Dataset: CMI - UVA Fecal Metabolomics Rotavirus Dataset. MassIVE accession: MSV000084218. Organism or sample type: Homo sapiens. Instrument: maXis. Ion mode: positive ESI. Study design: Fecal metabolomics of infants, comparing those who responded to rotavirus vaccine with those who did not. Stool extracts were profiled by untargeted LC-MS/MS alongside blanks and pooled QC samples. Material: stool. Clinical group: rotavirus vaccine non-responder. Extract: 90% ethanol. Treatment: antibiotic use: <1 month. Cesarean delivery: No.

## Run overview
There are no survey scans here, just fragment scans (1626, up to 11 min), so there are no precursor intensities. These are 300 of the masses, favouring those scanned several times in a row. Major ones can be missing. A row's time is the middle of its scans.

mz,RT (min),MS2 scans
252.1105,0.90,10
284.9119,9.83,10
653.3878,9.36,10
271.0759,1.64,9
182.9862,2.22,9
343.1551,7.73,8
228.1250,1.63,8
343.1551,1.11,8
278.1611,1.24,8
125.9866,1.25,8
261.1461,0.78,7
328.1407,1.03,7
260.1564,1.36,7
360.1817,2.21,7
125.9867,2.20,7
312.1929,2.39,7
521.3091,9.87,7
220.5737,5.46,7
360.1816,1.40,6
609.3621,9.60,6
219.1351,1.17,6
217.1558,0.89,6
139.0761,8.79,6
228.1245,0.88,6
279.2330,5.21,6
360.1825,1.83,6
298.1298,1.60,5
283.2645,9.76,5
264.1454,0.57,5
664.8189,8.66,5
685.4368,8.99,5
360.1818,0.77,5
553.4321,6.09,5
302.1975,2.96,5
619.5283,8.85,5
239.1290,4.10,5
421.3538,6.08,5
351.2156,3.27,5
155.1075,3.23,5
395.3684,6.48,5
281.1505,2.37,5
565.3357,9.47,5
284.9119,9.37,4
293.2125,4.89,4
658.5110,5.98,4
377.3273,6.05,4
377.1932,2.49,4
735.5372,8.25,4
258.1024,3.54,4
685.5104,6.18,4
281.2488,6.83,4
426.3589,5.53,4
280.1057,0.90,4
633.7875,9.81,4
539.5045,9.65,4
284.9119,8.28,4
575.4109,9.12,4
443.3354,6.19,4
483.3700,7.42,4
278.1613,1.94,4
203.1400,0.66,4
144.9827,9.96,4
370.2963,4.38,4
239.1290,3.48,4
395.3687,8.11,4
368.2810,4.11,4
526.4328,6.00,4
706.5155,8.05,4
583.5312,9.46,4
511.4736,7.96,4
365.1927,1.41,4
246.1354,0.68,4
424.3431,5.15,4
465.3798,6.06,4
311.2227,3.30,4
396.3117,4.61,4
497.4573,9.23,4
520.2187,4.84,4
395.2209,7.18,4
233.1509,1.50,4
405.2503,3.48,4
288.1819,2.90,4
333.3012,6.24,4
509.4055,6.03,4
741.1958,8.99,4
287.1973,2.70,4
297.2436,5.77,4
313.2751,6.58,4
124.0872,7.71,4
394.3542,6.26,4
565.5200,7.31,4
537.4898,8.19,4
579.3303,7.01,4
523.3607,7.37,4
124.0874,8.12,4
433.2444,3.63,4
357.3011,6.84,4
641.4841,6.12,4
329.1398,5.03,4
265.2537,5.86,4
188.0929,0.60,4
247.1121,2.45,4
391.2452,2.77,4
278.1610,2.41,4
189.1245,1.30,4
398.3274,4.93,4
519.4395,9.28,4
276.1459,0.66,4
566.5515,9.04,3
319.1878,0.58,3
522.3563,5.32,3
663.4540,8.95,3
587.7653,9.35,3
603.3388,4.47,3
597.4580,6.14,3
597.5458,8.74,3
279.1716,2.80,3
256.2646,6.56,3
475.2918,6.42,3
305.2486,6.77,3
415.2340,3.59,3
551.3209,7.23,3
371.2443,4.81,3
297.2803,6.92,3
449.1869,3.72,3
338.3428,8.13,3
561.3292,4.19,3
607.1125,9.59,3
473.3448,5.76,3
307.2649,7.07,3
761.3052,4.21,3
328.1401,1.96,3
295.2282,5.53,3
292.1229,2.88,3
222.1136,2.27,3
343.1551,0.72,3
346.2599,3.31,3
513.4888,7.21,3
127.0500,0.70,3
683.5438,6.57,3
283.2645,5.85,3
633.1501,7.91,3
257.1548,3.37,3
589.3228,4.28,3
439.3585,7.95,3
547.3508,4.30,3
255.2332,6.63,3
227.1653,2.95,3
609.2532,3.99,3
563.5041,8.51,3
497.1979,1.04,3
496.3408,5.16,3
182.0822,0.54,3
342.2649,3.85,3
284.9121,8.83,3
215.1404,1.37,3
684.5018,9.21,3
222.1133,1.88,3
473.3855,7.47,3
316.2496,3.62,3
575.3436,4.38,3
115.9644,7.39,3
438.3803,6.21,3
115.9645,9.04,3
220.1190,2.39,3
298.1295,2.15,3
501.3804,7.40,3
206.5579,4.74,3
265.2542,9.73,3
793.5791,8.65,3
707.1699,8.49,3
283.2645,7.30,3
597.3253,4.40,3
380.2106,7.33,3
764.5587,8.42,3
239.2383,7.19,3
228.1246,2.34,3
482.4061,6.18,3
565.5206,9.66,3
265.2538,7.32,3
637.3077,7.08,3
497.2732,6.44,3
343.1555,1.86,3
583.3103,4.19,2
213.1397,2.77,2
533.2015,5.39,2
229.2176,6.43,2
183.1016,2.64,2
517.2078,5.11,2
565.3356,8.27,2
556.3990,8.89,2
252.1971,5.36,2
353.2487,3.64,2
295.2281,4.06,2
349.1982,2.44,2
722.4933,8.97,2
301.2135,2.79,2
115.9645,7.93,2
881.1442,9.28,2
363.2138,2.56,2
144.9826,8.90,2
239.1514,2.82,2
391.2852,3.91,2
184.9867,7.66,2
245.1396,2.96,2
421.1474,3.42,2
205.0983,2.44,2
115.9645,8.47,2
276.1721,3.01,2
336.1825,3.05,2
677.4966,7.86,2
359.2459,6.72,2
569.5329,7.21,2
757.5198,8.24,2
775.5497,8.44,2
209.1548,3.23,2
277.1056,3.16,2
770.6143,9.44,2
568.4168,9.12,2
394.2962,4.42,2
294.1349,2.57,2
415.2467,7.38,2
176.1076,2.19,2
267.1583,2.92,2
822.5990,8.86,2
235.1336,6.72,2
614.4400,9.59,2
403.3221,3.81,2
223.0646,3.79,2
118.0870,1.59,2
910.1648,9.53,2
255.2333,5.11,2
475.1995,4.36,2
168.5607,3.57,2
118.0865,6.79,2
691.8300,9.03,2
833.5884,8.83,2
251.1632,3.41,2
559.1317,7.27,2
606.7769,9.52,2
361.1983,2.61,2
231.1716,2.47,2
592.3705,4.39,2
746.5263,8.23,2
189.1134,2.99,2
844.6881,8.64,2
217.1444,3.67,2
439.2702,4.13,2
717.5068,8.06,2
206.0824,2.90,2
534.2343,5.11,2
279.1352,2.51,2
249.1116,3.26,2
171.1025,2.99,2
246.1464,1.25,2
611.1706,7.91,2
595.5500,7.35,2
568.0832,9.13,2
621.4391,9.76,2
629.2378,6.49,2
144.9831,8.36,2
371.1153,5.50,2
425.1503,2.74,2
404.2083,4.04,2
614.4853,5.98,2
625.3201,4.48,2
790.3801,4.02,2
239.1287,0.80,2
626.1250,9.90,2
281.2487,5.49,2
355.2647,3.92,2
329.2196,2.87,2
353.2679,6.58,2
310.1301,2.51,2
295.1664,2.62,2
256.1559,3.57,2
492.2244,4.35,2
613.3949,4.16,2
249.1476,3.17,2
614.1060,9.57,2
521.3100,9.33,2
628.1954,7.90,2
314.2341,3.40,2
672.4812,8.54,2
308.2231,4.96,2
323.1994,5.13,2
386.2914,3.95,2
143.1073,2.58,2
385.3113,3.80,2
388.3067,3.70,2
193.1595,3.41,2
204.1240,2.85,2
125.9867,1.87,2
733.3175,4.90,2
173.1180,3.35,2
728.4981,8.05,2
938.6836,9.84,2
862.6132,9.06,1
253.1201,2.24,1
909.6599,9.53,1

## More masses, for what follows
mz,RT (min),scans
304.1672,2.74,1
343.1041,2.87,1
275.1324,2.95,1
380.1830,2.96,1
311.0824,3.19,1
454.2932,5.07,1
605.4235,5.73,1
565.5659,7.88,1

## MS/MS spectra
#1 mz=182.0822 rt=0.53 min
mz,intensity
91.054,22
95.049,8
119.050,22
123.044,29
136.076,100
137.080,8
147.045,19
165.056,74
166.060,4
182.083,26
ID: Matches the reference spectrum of Tyrosine. Formula C9H11NO3, ion [M+H]+, structure NC(Cc1ccc(O)cc1)C(=O)O.

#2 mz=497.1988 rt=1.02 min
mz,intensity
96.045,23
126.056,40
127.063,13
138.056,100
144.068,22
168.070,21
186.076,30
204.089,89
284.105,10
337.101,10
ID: Peaks explained: 186.076 C8H12NO4+, 138.056 C7H8NO2+, 126.056 C6H8NO2+. [M+H]+ of C19H32N2O13. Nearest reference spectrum (NAG)(NAM)-None, C1(OC(C)C(=O)O)C(NC(C)=O)C(O)OC(CO)C1OC1OC(CO)C(O)C(O)C1NC(C)=O; the fit is partial, so an isomer is as likely.

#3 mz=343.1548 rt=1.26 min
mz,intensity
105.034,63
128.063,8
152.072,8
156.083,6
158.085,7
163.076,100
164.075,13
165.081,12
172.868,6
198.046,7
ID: Likely Di(propylene glycol) dibenzoate, CC(COCC(C)OC(=O)c1ccccc1)OC(=O)c1ccccc1 or a close isomer (C20H22O5, [M+H]+). Confidence 0.75. Class: Benzene and substituted derivatives.
Ranked candidates for C20H22O5 [M+H]+: Di(propylene glycol) dibenzoate, CC(COCC(C)OC(=O)c1ccccc1)OC(=O)c1ccccc1 43% | 2-(2-benzoyloxypropoxy)propyl benzoate, CC(COC(=O)c1ccccc1)OCC(C)OC(=O)c1ccccc1 10% | 3-(3-benzoyloxypropoxy)propyl benzoate, O=C(OCCCOCCCOC(=O)c1ccccc1)c1ccccc1 8% | 3-(2-benzoyloxypropoxy)propyl benzoate, CC(COCCCOC(=O)c1ccccc1)OC(=O)c1ccccc1 4% | none of these 35%

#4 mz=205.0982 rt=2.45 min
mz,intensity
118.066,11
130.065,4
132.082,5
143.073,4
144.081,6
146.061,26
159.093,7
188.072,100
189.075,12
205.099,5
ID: Putatively Tryptophan (C11H12N2O2, [M+H]+): NC(Cc1c[nH]c2ccccc12)C(=O)O Alternative with the same formula: O=C(O)CNCc1c[nH]c2ccccc12. (Organoheterocyclic compounds > Indoles and derivatives)

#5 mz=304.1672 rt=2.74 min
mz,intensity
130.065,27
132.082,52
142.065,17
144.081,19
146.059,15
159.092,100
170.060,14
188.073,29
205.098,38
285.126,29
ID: Tentatively tryptophylvaline, CC(C)C(NC(=O)C(N)Cc1c[nH]c2ccccc12)C(=O)O or a related isomer (C16H21N3O3, [M+H]+). Confidence 0.54. Class: Carboxylic acids and derivatives.

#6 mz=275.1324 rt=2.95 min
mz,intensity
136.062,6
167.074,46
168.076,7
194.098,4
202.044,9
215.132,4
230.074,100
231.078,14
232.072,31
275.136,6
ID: chlorpheniramine, CN(C)CCC(c1ccc(Cl)cc1)c1ccccn1; C16H19ClN2, [M+H]+. No standard was run. Confidence 0.98.
Ranked candidates for C16H19ClN2 [M+H]+: chlorpheniramine, CN(C)CCC(c1ccc(Cl)cc1)c1ccccn1 98% | none of these 2%

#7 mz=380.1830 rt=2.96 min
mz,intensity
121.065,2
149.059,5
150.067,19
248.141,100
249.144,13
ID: Losses from the precursor: C5H8O4 to 248.141. Likely CCCCCC(=O)Cc1cnc2ccn(C3OC(CO)C(O)C3O)c(=O)n12 (C18H25N3O6, [M+H]+). Confidence 0.76.
Ranked candidates for C18H25N3O6 [M+H]+: CCCCCC(=O)Cc1cnc2ccn(C3OC(CO)C(O)C3O)c(=O)n12 76% | none of these 24%

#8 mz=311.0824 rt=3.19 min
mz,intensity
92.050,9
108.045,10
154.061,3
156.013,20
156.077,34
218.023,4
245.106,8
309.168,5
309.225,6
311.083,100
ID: [M+H]+ of Sulfadimethoxine (C12H14N4O4S); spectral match. n1c(NS(=O)(=O)c2ccc(N)cc2)cc(OC)nc1OC The isomer Sulfadoxine (COc1ncnc(NS(=O)(=O)c2ccc(N)cc2)c1OC) fits about as well.

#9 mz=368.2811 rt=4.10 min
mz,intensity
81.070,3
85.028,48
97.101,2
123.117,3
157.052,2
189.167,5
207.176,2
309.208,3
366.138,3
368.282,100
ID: Fragment formulas: 85.028 C4H5O2+, 81.070 C6H9+. [M+H]+ of CAR 14:2, C21H37NO4 (rule-based lipid annotation).

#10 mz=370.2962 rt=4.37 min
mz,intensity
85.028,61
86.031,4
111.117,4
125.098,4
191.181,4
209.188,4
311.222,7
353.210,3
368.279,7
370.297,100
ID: Assigned product ions: 311.222 C18H31O4+, 85.028 C4H5O2+. Level 3: CAR 14:1 | C21H39NO4 | [M+H]+.

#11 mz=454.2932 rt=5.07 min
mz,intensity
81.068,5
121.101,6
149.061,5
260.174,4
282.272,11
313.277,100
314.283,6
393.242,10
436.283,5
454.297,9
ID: Peaks explained: 436.283 C21H43NO6P+, 393.242 C19H38O6P+, 121.101 C9H13+. Fragments are those of a lysophosphatidylethanolamine. Mass fits LPE 16:0, C21H44NO7P, as [M+H]+.

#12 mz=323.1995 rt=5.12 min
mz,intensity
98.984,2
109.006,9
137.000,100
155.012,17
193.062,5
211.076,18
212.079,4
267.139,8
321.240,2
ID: Fragment formulas: 193.062 C7H14O4P+, 155.012 C3H8O5P+, 137.000 C3H6O4P+, 109.006 C2H6O3P+. Likely butyl 3-dibutoxyphosphorylpropanoate, CCCCOC(=O)CCP(=O)(OCCCC)OCCCC (C15H31O5P, [M+H]+). Confidence 0.72.
Ranked candidates for C15H31O5P [M+H]+: butyl 3-dibutoxyphosphorylpropanoate, CCCCOC(=O)CCP(=O)(OCCCC)OCCCC 72% | none of these 28%

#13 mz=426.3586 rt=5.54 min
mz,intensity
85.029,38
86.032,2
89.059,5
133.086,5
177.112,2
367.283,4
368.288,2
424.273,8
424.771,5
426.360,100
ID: [M+H]+ of CAR 18:1, C25H47NO4 (rule-based lipid annotation).

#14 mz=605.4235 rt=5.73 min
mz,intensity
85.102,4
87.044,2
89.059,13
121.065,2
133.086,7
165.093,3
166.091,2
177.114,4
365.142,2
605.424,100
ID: Tentatively Polidocanol, CCCCCCCCCCCCOCCOCCOCCOCCOCCOCCOCCOCCOCCO or a related isomer (C30H62O10, [M+Na]+). Confidence 0.58.

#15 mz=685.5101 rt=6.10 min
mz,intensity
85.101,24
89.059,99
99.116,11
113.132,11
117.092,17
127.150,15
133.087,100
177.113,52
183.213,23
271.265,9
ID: Tentatively CCCCCCCCCCCCCOCCOCCOCCOCCOCCOCCOCCOCCOCCOCCOCCO or a related isomer (C35H72O12, [M+H]+). Confidence 0.51. Class: Organooxygen compounds.
Ranked candidates for C35H72O12 [M+H]+: CCCCCCCCCCCCCOCCOCCOCCOCCOCCOCCOCCOCCOCCOCCOCCO 37% | CC(C)CCCCCCCCCCOCCOCCOCCOCCOCCOCCOCCOCCOCCOCCOCCO 4% | none of these 59%

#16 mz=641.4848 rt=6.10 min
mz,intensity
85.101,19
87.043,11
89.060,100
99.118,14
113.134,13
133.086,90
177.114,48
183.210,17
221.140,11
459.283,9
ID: Tentatively C13-Alcohol-10-ethoxylate, CCCCCCCCCCCCCOCCOCCOCCOCCOCCOCCOCCOCCOCCOCCO or a related isomer (C33H68O11, [M+H]+). Confidence 0.51. Class: Organooxygen compounds.
Ranked candidates for C33H68O11 [M+H]+: C13-Alcohol-10-ethoxylate, CCCCCCCCCCCCCOCCOCCOCCOCCOCCOCCOCCOCCOCCOCCO 34% | CC(C)CCCCCCCCCCOCCOCCOCCOCCOCCOCCOCCOCCOCCOCCO 3% | none of these 63%

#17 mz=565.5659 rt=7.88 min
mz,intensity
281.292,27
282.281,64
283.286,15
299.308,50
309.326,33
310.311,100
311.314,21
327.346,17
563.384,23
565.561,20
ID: Tentatively N-[2-(hexadecanoylamino)ethyl]octadecanamide, CCCCCCCCCCCCCCCCCC(=O)NCCNC(=O)CCCCCCCCCCCCCCC or a related isomer (C36H72N2O2, [M+H]+). This scan alone may not settle the call. Confidence 0.61.

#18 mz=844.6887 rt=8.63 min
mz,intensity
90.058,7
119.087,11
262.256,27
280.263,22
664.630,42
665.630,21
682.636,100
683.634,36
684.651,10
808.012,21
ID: Losses from the precursor: C6H10O5 to 682.636. Probably HexCer 42:1;O4, C48H93NO10, as [M+H]+. Confidence 0.75.

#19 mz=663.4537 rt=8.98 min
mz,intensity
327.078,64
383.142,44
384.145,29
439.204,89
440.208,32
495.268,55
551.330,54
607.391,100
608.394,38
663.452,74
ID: Level 3: C42H63O4P | [M+H]+ | Tris(2,4-di-tert-butylphenyl)phosphate or isomer | CC(C)(C)c1cc(C(C)(C)C)ccc1OP(=O)(Oc1ccc(C(C)(C)C)cc1C(C)(C)C)Oc1ccc(C(C)(C)C)cc1C(C)(C)C. Compound class: Organic acids and derivatives > Organic phosphoric acids and derivatives.

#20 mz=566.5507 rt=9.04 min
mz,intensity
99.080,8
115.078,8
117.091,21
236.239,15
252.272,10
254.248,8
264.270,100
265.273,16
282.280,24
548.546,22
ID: Fragment formulas: 282.280 C18H36NO+, 264.270 C18H34N+, 254.248 C16H32NO+, 236.239 C16H30N+, 117.091 C6H13O2+, 99.080 C6H11O+. The fragments point to ceramide: Cer 18:1;O2/18:0, C36H71NO3, [M+H]+. Double-bond positions are not determined.

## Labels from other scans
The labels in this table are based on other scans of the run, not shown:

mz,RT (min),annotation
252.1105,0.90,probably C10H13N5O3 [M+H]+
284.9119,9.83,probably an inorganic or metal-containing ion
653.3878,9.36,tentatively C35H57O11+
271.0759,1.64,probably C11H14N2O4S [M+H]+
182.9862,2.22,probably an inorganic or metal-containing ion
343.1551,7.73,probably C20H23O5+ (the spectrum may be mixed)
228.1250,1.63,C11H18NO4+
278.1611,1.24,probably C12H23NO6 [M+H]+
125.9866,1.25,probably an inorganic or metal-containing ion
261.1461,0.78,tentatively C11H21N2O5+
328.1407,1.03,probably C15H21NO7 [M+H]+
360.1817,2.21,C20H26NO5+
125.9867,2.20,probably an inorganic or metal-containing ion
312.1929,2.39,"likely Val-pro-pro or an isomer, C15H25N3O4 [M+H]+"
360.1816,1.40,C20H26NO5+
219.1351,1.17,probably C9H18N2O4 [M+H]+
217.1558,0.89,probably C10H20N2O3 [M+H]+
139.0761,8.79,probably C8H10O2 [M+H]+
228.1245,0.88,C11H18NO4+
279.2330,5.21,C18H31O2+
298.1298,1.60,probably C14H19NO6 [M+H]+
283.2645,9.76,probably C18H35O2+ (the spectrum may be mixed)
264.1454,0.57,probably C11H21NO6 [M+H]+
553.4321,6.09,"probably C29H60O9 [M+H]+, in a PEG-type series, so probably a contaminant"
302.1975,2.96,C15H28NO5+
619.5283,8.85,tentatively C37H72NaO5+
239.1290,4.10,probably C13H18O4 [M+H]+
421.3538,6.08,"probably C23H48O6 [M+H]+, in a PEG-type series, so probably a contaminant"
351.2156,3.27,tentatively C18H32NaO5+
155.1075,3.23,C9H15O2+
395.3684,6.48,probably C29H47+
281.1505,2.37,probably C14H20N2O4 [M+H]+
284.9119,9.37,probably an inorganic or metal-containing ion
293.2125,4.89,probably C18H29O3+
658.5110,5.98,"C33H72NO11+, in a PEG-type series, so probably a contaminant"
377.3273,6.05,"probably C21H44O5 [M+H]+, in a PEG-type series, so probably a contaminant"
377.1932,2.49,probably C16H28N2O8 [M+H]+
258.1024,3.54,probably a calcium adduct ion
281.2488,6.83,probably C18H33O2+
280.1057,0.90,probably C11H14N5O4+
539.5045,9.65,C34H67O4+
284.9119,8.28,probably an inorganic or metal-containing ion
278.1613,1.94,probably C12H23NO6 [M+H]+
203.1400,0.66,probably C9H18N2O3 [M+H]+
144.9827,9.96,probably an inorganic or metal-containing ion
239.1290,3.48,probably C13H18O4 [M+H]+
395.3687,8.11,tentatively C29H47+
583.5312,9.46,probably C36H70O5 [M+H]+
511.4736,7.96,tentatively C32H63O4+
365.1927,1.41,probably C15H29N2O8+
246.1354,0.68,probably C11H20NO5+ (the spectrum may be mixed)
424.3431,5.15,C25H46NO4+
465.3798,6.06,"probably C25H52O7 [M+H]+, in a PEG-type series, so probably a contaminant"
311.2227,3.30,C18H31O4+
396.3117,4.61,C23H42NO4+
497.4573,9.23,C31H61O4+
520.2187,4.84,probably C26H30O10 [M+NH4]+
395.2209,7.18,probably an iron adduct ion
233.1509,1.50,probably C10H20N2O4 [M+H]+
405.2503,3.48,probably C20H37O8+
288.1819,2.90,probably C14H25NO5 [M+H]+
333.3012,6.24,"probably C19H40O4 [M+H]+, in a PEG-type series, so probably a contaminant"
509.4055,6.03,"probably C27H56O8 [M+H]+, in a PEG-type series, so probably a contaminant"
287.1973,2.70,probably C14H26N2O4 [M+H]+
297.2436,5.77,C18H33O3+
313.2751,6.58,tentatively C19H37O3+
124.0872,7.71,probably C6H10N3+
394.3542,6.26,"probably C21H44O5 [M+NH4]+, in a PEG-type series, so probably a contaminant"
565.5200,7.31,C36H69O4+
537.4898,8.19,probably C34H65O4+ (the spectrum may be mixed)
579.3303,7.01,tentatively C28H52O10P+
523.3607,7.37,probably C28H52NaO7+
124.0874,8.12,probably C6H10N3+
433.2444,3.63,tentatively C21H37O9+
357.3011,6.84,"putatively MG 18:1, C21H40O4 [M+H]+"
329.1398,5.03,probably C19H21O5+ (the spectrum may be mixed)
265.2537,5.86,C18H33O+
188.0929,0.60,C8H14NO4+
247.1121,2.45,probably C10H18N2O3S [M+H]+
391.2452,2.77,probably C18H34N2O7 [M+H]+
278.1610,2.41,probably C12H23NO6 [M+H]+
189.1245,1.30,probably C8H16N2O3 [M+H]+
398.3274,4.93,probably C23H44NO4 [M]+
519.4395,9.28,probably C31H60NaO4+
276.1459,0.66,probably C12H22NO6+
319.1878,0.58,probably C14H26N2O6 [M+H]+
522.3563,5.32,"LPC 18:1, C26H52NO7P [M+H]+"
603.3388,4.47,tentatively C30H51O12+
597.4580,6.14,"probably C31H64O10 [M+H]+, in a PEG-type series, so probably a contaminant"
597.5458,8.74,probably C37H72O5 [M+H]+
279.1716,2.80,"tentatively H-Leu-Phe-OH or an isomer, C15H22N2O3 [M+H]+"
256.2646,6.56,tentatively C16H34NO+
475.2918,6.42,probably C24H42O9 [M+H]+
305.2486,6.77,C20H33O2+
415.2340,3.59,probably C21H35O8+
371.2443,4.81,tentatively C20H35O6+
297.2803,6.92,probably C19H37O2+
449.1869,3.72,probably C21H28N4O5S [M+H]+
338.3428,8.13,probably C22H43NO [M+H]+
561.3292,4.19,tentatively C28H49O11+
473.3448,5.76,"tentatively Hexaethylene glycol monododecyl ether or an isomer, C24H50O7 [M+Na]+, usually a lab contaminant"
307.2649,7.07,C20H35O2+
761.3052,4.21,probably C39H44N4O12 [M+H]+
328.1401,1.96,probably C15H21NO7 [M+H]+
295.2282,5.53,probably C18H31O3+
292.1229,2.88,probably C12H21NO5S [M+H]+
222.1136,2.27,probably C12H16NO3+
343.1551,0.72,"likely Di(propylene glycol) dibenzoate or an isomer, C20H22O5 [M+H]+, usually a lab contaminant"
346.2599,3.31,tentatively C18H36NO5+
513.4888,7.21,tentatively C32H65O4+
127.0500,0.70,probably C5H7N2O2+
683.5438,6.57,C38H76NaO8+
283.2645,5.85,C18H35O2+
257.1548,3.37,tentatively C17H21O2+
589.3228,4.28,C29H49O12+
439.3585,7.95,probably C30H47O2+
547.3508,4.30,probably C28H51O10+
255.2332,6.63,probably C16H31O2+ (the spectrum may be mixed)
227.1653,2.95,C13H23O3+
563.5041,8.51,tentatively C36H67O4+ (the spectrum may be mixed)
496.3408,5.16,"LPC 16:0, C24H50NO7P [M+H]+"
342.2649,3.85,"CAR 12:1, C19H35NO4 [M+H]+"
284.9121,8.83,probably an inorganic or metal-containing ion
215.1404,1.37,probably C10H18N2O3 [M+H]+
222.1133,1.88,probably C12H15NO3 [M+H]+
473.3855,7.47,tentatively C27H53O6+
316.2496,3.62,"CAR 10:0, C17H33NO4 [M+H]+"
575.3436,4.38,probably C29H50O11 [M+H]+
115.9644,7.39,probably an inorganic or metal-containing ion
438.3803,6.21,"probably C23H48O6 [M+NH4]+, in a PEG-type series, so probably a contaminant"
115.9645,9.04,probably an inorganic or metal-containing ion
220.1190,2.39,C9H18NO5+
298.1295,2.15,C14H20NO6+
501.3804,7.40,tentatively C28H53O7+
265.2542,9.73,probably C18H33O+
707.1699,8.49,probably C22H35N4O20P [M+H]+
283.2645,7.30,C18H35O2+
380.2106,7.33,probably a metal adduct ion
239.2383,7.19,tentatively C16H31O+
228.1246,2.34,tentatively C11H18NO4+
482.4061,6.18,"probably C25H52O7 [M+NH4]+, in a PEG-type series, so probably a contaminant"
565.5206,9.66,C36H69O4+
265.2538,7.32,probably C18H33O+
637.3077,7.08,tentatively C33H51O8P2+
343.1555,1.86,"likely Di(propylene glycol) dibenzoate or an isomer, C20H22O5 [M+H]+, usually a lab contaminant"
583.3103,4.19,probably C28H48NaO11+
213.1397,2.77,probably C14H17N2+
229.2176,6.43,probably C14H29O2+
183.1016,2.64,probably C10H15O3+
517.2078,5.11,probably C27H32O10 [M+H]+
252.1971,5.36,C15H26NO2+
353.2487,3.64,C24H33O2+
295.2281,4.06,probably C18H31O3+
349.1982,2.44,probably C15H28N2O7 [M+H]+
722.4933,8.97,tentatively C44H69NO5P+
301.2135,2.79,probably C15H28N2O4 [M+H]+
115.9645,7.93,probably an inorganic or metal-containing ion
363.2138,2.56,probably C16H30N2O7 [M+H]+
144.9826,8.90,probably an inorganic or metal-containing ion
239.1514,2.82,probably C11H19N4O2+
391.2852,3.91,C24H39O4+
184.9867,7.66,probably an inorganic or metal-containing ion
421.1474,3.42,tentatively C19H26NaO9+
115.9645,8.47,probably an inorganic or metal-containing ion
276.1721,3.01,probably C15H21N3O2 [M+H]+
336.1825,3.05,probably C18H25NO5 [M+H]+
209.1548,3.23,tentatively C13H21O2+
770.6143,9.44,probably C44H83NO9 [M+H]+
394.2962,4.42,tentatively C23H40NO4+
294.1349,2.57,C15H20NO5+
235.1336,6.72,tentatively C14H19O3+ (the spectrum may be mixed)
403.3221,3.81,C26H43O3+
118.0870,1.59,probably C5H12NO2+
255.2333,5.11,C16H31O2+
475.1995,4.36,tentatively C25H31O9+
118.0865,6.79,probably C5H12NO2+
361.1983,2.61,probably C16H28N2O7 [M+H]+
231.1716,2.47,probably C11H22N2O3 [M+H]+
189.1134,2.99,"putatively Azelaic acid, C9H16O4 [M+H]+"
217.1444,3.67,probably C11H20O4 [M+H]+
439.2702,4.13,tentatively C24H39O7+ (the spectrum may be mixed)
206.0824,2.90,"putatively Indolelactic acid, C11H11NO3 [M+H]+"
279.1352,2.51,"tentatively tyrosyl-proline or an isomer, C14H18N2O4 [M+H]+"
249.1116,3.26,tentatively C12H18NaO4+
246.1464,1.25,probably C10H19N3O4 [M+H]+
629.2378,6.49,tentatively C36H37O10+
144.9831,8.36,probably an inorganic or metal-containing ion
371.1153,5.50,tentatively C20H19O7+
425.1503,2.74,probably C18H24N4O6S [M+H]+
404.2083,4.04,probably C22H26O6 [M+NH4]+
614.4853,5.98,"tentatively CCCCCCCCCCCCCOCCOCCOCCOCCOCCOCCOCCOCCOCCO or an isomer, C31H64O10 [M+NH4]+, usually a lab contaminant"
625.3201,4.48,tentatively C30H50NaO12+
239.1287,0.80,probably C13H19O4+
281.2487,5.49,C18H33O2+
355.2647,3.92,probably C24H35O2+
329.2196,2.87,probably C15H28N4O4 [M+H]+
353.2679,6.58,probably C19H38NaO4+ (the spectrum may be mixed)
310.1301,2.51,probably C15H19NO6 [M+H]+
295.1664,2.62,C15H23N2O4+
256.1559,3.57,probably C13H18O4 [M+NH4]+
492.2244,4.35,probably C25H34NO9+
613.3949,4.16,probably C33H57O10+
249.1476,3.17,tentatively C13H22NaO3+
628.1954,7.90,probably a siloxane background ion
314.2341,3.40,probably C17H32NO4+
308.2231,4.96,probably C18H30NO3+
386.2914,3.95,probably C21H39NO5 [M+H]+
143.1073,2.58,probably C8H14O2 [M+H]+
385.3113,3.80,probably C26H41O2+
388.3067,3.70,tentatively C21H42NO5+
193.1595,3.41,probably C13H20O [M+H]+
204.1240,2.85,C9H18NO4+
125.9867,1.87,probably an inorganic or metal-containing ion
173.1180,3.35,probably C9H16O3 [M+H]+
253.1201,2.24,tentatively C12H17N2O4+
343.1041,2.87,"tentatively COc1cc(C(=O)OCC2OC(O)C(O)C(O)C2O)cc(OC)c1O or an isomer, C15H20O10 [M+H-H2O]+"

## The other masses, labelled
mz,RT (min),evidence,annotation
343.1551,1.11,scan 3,"likely Di(propylene glycol) dibenzoate or an isomer, C20H22O5 [M+H]+, usually a lab contaminant"
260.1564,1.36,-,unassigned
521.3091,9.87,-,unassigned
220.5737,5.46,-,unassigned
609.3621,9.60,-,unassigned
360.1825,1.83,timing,"probably [M+NH4]+ of the molecule that gives 343.1555 (likely Di(propylene glycol) dibenzoate or an isomer), usually a lab contaminant"
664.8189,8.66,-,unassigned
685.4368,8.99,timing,"probably [M+Na]+ of the molecule that gives 663.4540 (tentatively Tris(2,4-di-tert-butylphenyl)phosphate or an isomer), usually a lab contaminant"
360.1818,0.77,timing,"probably [M+NH4]+ of the molecule that gives 343.1551 (likely Di(propylene glycol) dibenzoate or an isomer), usually a lab contaminant"
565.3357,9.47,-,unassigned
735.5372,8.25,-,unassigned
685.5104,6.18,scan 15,"tentatively CCCCCCCCCCCCCOCCOCCOCCOCCOCCOCCOCCOCCOCCOCCOCCO or an isomer, C35H72O12 [M+H]+, usually a lab contaminant"
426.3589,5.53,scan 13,"CAR 18:1, C25H47NO4 [M+H]+"
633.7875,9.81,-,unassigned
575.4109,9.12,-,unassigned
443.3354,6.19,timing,"probably [M+Na]+ of the molecule that gives 438.3803 (C23H48O6), in a PEG-type series, so probably a contaminant"
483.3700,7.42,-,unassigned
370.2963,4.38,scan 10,"CAR 14:1, C21H39NO4 [M+H]+"
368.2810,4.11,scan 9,"CAR 14:2, C21H37NO4 [M+H]+"
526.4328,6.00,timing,"probably [M+NH4]+ of the molecule that gives 509.4055 (C27H56O8), in a PEG-type series, so probably a contaminant"
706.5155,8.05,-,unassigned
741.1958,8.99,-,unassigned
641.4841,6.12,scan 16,"tentatively C13-Alcohol-10-ethoxylate or an isomer, C33H68O11 [M+H]+, usually a lab contaminant"
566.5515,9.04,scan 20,"Cer 18:1;O2/18:0, C36H71NO3 [M+H]+"
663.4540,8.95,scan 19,"tentatively Tris(2,4-di-tert-butylphenyl)phosphate or an isomer, C42H63O4P [M+H]+, usually a lab contaminant"
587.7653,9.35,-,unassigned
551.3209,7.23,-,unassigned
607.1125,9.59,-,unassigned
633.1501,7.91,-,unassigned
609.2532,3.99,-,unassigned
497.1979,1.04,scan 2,"tentatively (NAG)(NAM)-None or an isomer, C19H32N2O13 [M+H]+"
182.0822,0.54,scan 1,"putatively Tyrosine, C9H11NO3 [M+H]+"
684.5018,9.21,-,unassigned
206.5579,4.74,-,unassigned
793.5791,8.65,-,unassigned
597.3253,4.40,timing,probably [M+Na]+ of the molecule that gives 575.3436 (C29H50O11)
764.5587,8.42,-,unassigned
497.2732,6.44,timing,probably [M+Na]+ of the molecule that gives 475.2918 (C24H42O9)
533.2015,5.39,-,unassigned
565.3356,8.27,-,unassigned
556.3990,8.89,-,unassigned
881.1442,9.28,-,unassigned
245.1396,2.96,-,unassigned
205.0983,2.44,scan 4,"putatively Tryptophan or an isomer, C11H12N2O2 [M+H]+"
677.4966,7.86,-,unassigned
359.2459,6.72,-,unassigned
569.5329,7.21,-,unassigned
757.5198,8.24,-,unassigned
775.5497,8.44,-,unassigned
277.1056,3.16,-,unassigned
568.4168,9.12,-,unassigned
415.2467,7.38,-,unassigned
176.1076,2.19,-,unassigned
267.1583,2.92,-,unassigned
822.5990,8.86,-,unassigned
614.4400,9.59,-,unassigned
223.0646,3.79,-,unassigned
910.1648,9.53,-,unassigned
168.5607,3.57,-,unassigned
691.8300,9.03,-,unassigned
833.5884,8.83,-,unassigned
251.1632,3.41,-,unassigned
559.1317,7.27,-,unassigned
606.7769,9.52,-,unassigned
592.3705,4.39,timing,probably [M+NH4]+ of the molecule that gives 575.3436 (C29H50O11)
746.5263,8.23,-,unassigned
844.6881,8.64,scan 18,"likely HexCer 42:1;O4, C48H93NO10 [M+H]+"
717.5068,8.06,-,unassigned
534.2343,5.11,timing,probably [M+NH4]+ of the molecule that gives 517.2078 (C27H32O10)
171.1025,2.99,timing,probably [M+H-H2O]+ of the molecule that gives 189.1134 (putatively Azelaic acid)
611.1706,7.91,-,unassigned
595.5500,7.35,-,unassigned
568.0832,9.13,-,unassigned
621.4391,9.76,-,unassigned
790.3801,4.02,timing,probably [2M+NH4]+ of the molecule that gives 404.2083 (C22H26O6)
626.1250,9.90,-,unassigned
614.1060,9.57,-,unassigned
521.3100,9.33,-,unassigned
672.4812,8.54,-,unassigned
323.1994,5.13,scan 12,"likely butyl 3-dibutoxyphosphorylpropanoate, C15H31O5P [M+H]+, usually a lab contaminant"
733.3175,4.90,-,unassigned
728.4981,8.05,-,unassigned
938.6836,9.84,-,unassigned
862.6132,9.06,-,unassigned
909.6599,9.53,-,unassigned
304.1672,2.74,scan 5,"tentatively tryptophylvaline or an isomer, C16H21N3O3 [M+H]+"
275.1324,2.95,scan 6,"chlorpheniramine, C16H19ClN2 [M+H]+"
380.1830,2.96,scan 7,"likely CCCCCC(=O)Cc1cnc2ccn(C3OC(CO)C(O)C3O)c(=O)n12, C18H25N3O6 [M+H]+"
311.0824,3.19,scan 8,"putatively Sulfadimethoxine or an isomer, C12H14N4O4S [M+H]+, often an added standard"
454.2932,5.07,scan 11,"LPE 16:0, C21H44NO7P [M+H]+"
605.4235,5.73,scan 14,"tentatively Polidocanol or an isomer, C30H62O10 [M+Na]+, usually a lab contaminant"
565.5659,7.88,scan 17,"tentatively N-[2-(hexadecanoylamino)ethyl]octadecanamide or an isomer, C36H72N2O2 [M+H]+, usually a lab contaminant"

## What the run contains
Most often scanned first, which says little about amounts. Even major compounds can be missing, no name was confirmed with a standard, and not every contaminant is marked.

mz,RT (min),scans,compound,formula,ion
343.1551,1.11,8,"likely Di(propylene glycol) dibenzoate or an isomer, usually a lab contaminant",C20H22O5,[M+H]+
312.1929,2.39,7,likely Val-pro-pro or an isomer,C15H25N3O4,[M+H]+
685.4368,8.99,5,"tentatively Tris(2,4-di-tert-butylphenyl)phosphate or an isomer, usually a lab contaminant",C42H63O4P,probably [M+Na]+
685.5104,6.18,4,"tentatively CCCCCCCCCCCCCOCCOCCOCCOCCOCCOCCOCCOCCOCCOCCOCCO or an isomer, usually a lab contaminant",C35H72O12,[M+H]+
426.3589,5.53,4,CAR 18:1,C25H47NO4,[M+H]+
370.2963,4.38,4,CAR 14:1,C21H39NO4,[M+H]+
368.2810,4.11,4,CAR 14:2,C21H37NO4,[M+H]+
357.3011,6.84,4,putatively MG 18:1,C21H40O4,[M+H]+
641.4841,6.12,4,"tentatively C13-Alcohol-10-ethoxylate or an isomer, usually a lab contaminant",C33H68O11,[M+H]+
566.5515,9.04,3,Cer 18:1;O2/18:0,C36H71NO3,[M+H]+
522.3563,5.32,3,LPC 18:1,C26H52NO7P,[M+H]+
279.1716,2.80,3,tentatively H-Leu-Phe-OH or an isomer,C15H22N2O3,[M+H]+
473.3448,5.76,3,"tentatively Hexaethylene glycol monododecyl ether or an isomer, usually a lab contaminant",C24H50O7,[M+Na]+
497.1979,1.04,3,tentatively (NAG)(NAM)-None or an isomer,C19H32N2O13,[M+H]+
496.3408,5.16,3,LPC 16:0,C24H50NO7P,[M+H]+
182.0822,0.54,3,putatively Tyrosine,C9H11NO3,[M+H]+
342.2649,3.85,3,CAR 12:1,C19H35NO4,[M+H]+
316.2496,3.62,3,CAR 10:0,C17H33NO4,[M+H]+
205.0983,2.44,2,putatively Tryptophan or an isomer,C11H12N2O2,[M+H]+
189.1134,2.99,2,putatively Azelaic acid,C9H16O4,[M+H]+
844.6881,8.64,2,likely HexCer 42:1;O4,C48H93NO10,[M+H]+
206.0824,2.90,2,putatively Indolelactic acid,C11H11NO3,[M+H]+
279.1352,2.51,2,tentatively tyrosyl-proline or an isomer,C14H18N2O4,[M+H]+
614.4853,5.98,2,"tentatively CCCCCCCCCCCCCOCCOCCOCCOCCOCCOCCOCCOCCOCCO or an isomer, usually a lab contaminant",C31H64O10,[M+NH4]+
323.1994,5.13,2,"likely butyl 3-dibutoxyphosphorylpropanoate, usually a lab contaminant",C15H31O5P,[M+H]+
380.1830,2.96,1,likely CCCCCC(=O)Cc1cnc2ccn(C3OC(CO)C(O)C3O)c(=O)n12,C18H25N3O6,[M+H]+
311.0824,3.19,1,"putatively Sulfadimethoxine or an isomer, often an added standard",C12H14N4O4S,[M+H]+
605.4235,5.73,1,"tentatively Polidocanol or an isomer, usually a lab contaminant",C30H62O10,[M+Na]+
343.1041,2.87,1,tentatively COc1cc(C(=O)OCC2OC(O)C(O)C(O)C2O)cc(OC)c1O or an isomer,C15H20O10,[M+H-H2O]+
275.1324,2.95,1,chlorpheniramine,C16H19ClN2,[M+H]+
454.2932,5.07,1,LPE 16:0,C21H44NO7P,[M+H]+
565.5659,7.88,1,"tentatively N-[2-(hexadecanoylamino)ethyl]octadecanamide or an isomer, usually a lab contaminant",C36H72N2O2,[M+H]+
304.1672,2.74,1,tentatively tryptophylvaline or an isomer,C16H21N3O3,[M+H]+